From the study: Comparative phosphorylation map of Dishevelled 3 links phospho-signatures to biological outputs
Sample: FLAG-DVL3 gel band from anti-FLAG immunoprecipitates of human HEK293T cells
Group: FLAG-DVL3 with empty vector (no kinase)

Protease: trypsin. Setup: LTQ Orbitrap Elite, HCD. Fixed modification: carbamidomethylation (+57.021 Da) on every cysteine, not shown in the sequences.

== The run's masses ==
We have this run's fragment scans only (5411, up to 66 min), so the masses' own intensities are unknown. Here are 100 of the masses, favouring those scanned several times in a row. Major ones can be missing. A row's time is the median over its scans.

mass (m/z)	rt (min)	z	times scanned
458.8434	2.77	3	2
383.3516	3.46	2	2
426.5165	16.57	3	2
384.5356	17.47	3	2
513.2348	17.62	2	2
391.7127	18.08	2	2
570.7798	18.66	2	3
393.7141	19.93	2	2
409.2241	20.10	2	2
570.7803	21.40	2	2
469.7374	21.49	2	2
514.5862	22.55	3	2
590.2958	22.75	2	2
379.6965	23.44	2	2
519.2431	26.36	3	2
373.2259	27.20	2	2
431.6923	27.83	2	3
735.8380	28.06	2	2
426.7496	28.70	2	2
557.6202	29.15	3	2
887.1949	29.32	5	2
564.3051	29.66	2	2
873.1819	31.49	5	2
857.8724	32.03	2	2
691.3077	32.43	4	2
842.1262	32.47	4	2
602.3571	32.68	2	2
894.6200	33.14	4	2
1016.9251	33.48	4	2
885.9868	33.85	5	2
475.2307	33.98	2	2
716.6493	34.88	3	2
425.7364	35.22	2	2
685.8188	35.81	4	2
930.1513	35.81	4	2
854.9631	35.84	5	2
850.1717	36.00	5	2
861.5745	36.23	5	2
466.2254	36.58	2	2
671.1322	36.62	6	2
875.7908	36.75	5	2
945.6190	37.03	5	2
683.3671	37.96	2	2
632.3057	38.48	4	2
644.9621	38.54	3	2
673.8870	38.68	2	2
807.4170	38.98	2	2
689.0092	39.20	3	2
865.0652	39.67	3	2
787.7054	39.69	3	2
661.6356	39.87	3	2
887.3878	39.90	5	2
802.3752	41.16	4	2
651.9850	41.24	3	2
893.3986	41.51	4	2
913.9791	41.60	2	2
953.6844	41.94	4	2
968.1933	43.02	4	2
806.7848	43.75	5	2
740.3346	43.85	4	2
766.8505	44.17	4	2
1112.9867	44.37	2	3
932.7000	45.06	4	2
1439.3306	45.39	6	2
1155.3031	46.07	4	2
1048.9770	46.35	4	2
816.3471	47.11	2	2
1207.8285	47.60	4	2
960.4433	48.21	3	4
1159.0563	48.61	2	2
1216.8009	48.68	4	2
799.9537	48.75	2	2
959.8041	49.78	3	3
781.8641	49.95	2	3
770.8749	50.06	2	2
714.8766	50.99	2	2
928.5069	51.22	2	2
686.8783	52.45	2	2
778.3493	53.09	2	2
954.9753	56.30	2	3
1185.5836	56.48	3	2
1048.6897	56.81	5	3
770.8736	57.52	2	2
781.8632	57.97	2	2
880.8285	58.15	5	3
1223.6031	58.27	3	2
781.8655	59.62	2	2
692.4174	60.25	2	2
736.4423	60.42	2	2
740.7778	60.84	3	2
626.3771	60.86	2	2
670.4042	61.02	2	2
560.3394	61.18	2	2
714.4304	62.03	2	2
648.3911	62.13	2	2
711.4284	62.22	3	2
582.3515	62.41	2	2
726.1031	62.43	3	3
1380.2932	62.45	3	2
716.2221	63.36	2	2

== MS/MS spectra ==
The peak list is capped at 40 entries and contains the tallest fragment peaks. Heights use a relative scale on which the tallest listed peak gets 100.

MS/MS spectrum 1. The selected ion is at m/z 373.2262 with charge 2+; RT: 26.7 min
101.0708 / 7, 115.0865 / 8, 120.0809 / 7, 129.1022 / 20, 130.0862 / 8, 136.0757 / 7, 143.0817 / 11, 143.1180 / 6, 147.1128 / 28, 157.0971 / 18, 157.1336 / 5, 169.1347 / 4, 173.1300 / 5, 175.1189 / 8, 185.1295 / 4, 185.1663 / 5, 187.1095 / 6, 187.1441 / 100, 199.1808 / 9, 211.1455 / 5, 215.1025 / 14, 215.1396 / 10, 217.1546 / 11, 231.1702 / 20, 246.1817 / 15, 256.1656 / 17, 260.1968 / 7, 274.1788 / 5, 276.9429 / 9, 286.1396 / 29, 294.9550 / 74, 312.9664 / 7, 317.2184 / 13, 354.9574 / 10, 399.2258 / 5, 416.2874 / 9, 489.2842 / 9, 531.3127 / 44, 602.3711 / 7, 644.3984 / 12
Fragment annotation: 129.1022 (y1-H2O) | 130.0862 (y1-NH3) | 147.1128 (y1) | 187.1095 (int. DV-CO) | 187.1441 (a2) | 215.1025 (int. DV) | 215.1396 (b2) | 246.1817 (y2) | 286.1396 (int. DVA) | 317.2184 (y3) | 399.2258 (int. LDVA) | 416.2874 (y4) | 531.3127 (y5) | 644.3984 (y6)
Best candidate: TLDVAVK [99%]

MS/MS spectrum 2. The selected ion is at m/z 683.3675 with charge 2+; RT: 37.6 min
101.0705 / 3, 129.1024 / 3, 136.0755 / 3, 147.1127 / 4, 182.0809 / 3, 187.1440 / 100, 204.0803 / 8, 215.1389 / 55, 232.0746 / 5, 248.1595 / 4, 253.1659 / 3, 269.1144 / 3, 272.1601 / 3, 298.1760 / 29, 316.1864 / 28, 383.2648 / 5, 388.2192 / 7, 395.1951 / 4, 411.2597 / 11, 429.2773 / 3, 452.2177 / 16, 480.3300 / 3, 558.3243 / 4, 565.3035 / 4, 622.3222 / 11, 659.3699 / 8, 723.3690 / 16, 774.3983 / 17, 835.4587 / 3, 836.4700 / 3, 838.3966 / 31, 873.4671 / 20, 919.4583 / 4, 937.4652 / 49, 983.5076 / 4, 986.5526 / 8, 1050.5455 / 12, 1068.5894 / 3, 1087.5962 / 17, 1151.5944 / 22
Fragment annotation: 129.1024 (y1-H2O) | 147.1127 (y1) | 187.1440 (a2) | 215.1389 (b2) | 248.1595 (y2) | 272.1601 (int. TGI) | 298.1760 (b3-H2O) | 316.1864 (b3) | 388.2192 (y4-CH4SO) | 395.1951 (y3) | 411.2597 (b4-H2O) | 452.2177 (y4) | 558.3243 (y6-CH4SO) | 565.3035 (y5) | 622.3222 (y6) | 659.3699 (y7-CH4SO) | 723.3690 (y7) | 774.3983 (y8-CH4SO) | 838.3966 (y8) | 873.4671 (y9-CH4SO) | 919.4583 (y9-H2O) | 937.4652 (y9) | 986.5526 (y10-CH4SO) | 1050.5455 (y10) | 1087.5962 (y11-CH4SO) | 1151.5944 (y11)
Best candidate: TLTIVDTGIGM(ox)TK [50%] / TLTLVDTGIGM(ox)TK [50%]
I/L variants: identical fragment masses.

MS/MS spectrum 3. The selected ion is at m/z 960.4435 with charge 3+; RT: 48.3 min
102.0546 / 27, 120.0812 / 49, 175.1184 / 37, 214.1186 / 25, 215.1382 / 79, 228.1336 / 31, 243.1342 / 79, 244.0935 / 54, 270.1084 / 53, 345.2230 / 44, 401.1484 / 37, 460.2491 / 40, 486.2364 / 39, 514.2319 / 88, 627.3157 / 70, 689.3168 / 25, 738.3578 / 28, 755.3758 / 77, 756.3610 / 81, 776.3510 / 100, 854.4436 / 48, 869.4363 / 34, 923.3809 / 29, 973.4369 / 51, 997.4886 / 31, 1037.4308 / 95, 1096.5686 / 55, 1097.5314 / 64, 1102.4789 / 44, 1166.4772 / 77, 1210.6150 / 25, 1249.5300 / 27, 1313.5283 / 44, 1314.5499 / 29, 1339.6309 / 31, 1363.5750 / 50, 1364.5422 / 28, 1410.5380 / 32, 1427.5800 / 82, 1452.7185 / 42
Fragment annotation: 102.0546 (imm E) | 120.0812 (imm F) | 175.1184 (y1) | 214.1186 (int. VN) | 215.1382 (a2) | 228.1336 (int. QV) | 243.1342 (b2) | 244.0935 (int. NE) | 270.1084 (int. PGD) | 345.2230 (y3) | 401.1484 (int. PGDM) | 460.2491 (y4) | 514.2319 (int. PGDML) | 627.3157 (int. PGDMLL) | 689.3168 (y6) | 738.3578 (b7-H2O) | 756.3610 (b7) | 776.3510 (y7) | 869.4363 (b8) | 923.3809 (y8) | 997.4886 (b9) | 1037.4308 (y9) | 1096.5686 (b10) | 1102.4789 (y10-CH4SO) | 1166.4772 (y10) | 1210.6150 (b11) | 1313.5283 (y11) | 1339.6309 (b12) | 1363.5750 (y12-CH4SO) | 1410.5380 (y12-NH3) | 1427.5800 (y12) | 1452.7185 (b13)
Best candidate: IEPGDMLLQVNEINFENM(ox)SNDDAVR [99%]

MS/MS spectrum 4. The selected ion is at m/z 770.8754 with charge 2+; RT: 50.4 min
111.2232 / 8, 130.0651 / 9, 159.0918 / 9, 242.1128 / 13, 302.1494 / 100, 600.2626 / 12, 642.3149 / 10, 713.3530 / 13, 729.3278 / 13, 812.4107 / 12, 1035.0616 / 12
Fragment annotation: 159.0918 (imm W) | 242.1128 (int. PGS) | 302.1494 (y2) | 642.3149 (b6) | 713.3530 (b7) | 729.3278 (y6) | 812.4107 (b8)
Best candidate: IVNGEEAVPGSWPW [90%]

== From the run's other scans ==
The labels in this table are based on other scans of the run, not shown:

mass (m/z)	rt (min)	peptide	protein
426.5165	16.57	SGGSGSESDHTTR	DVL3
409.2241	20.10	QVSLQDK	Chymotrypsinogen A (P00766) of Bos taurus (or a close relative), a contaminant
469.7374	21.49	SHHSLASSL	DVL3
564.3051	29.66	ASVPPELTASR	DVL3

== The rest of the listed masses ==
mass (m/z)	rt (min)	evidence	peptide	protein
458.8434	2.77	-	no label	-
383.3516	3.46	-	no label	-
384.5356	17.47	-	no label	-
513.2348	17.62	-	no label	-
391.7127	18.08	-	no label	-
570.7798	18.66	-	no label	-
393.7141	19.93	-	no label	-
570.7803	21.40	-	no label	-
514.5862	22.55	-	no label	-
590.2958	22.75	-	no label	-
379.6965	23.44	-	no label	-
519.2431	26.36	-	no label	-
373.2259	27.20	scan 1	TLDVAVK	ESYT2 (or a close relative)
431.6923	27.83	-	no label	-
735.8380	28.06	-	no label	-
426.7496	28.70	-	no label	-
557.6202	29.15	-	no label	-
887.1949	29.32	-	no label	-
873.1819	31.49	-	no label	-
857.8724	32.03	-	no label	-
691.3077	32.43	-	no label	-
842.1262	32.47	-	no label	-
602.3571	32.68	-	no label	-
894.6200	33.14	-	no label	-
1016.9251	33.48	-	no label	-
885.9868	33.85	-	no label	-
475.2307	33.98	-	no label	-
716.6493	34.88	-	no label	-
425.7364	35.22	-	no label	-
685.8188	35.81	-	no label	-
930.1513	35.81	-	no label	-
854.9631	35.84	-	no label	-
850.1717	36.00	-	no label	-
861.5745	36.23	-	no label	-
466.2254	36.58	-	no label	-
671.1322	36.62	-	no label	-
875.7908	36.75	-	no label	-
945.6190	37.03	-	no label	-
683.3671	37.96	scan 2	TLTIVDTGIGM(ox)TK (I or L uncertain)	HSP90AB1 (or a close relative)
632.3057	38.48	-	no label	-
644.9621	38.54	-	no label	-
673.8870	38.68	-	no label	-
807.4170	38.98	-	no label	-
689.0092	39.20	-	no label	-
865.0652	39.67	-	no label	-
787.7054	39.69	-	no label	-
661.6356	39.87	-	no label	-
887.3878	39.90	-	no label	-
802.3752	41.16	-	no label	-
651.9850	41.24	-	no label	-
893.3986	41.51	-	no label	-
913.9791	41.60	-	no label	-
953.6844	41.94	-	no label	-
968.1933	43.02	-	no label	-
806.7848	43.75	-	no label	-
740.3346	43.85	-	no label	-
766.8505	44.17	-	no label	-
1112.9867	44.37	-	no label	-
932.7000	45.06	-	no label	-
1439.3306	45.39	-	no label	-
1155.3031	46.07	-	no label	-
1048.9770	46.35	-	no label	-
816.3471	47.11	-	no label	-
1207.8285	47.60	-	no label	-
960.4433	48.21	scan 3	IEPGDMLLQVNEINFENM(ox)SNDDAVR	DVL3
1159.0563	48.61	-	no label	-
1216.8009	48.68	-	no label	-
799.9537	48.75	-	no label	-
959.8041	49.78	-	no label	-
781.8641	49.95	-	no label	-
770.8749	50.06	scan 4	IVNGEEAVPGSWPW	Chymotrypsinogen A (P00766) of Bos taurus, a contaminant
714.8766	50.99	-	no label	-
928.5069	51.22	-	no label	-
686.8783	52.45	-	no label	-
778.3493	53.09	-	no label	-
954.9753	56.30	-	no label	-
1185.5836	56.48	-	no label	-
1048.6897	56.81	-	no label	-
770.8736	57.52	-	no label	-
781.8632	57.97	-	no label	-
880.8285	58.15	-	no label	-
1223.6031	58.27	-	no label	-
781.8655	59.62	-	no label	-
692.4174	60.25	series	probably a PEG-type polymer or detergent, one of a series with steps of C2H4O	-
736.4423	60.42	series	probably a PEG-type polymer or detergent, one of a series with steps of C2H4O	-
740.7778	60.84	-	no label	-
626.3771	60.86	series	probably a PEG-type polymer or detergent, one of a series with steps of C2H4O	-
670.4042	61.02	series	probably a PEG-type polymer or detergent, one of a series with steps of C2H4O	-
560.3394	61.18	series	probably a PEG-type polymer or detergent, one of a series with steps of C2H4O	-
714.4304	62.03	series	probably a PEG-type polymer or detergent, one of a series with steps of C2H4O	-
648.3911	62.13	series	probably a PEG-type polymer or detergent, one of a series with steps of C2H4O	-
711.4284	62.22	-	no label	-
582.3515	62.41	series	probably a PEG-type polymer or detergent, one of a series with steps of C2H4O	-
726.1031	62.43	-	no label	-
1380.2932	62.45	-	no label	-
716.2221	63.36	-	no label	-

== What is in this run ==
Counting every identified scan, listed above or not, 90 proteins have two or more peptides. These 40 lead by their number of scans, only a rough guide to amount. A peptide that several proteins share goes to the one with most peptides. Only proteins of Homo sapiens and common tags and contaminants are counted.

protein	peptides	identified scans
Segment polarity protein dishevelled homolog DVL-3 (DVL3, Q92997)	51	111
Heat shock protein HSP 90-beta (HSP90AB1, P08238)	45	48
Heterogeneous nuclear ribonucleoprotein U-like protein 1 (HNRNPUL1, Q9BUJ2)	26	31
X-ray repair cross-complementing protein 5 (XRCC5, P13010)	26	27
N-alpha-acetyltransferase 15, NatA auxiliary subunit (NAA15, Q9BXJ9)	24	25
Segment polarity protein dishevelled homolog DVL-2 (DVL2, O14641)	20	24
C-1-tetrahydrofolate synthase, cytoplasmic (MTHFD1, P11586)	23	23
Elongation factor 2 (EEF2, P13639)	21	22
Glycogen phosphorylase, liver form (PYGL, P06737)	20	20
DNA replication licensing factor MCM5 (MCM5, P33992)	18	19
Heat shock protein HSP 90-alpha (HSP90AA1, P07900)	17	18
DNA replication licensing factor MCM6 (MCM6, Q14566)	17	17
Chymotrypsinogen A (P00766, Bos taurus), a common contaminant	15	17
DNA replication licensing factor MCM7 (MCM7, P33993)	15	16
Keratin, type II cytoskeletal 1 (KRT1, P04264), a common contaminant	15	15
AP-2 complex subunit alpha-1 (AP2A1, O95782)	14	14
RNA cytosine C(5)-methyltransferase NSUN2 (NSUN2, Q08J23)	14	14
DnaJ homolog subfamily C member 10 (DNAJC10, Q8IXB1)	13	13
Nucleolar RNA helicase 2 (DDX21, Q9NR30)	13	13
Interleukin enhancer-binding factor 3 (ILF3, Q12906)	12	13
Delta-1-pyrroline-5-carboxylate synthase (ALDH18A1, P54886)	12	13
RNA-binding protein EWS (EWSR1, Q01844)	9	13
DNA replication licensing factor MCM3 (MCM3, P25205)	12	12
Threonine--tRNA ligase 1, cytoplasmic (TARS1, P26639)	12	12
Methionine--tRNA ligase, cytoplasmic (MARS1, P56192)	11	11
ATP-dependent RNA helicase DDX1 (DDX1, Q92499)	11	11
Endoplasmin (HSP90B1, P14625)	10	10
Keratin, type I cytoskeletal 10 (KRT10, P13645), a common contaminant	10	10
DNA replication licensing factor MCM4 (MCM4, P33991)	10	10
MICOS complex subunit MIC60 (IMMT, Q16891)	9	9
Kinesin-like protein KIF2A (KIF2A, O00139)	9	9
HBS1-like protein (HBS1L, Q9Y450)	8	8
Zinc phosphodiesterase ELAC protein 2 (ELAC2, Q9BQ52)	8	8
Splicing factor, proline- and glutamine-rich (SFPQ, P23246)	8	8
AP-2 complex subunit beta (AP2B1, P63010)	7	7
Albumin (ALB, P02769, Bos taurus), a common contaminant	7	7
A-kinase anchor protein 8-like (AKAP8L, Q9ULX6)	6	6
Eukaryotic peptide chain release factor GTP-binding subunit ERF3A (GSPT1, P15170)	6	6
Programmed cell death 6-interacting protein (PDCD6IP, Q8WUM4)	6	6
Coatomer subunit gamma-1 (COPG1, Q9Y678)	6	6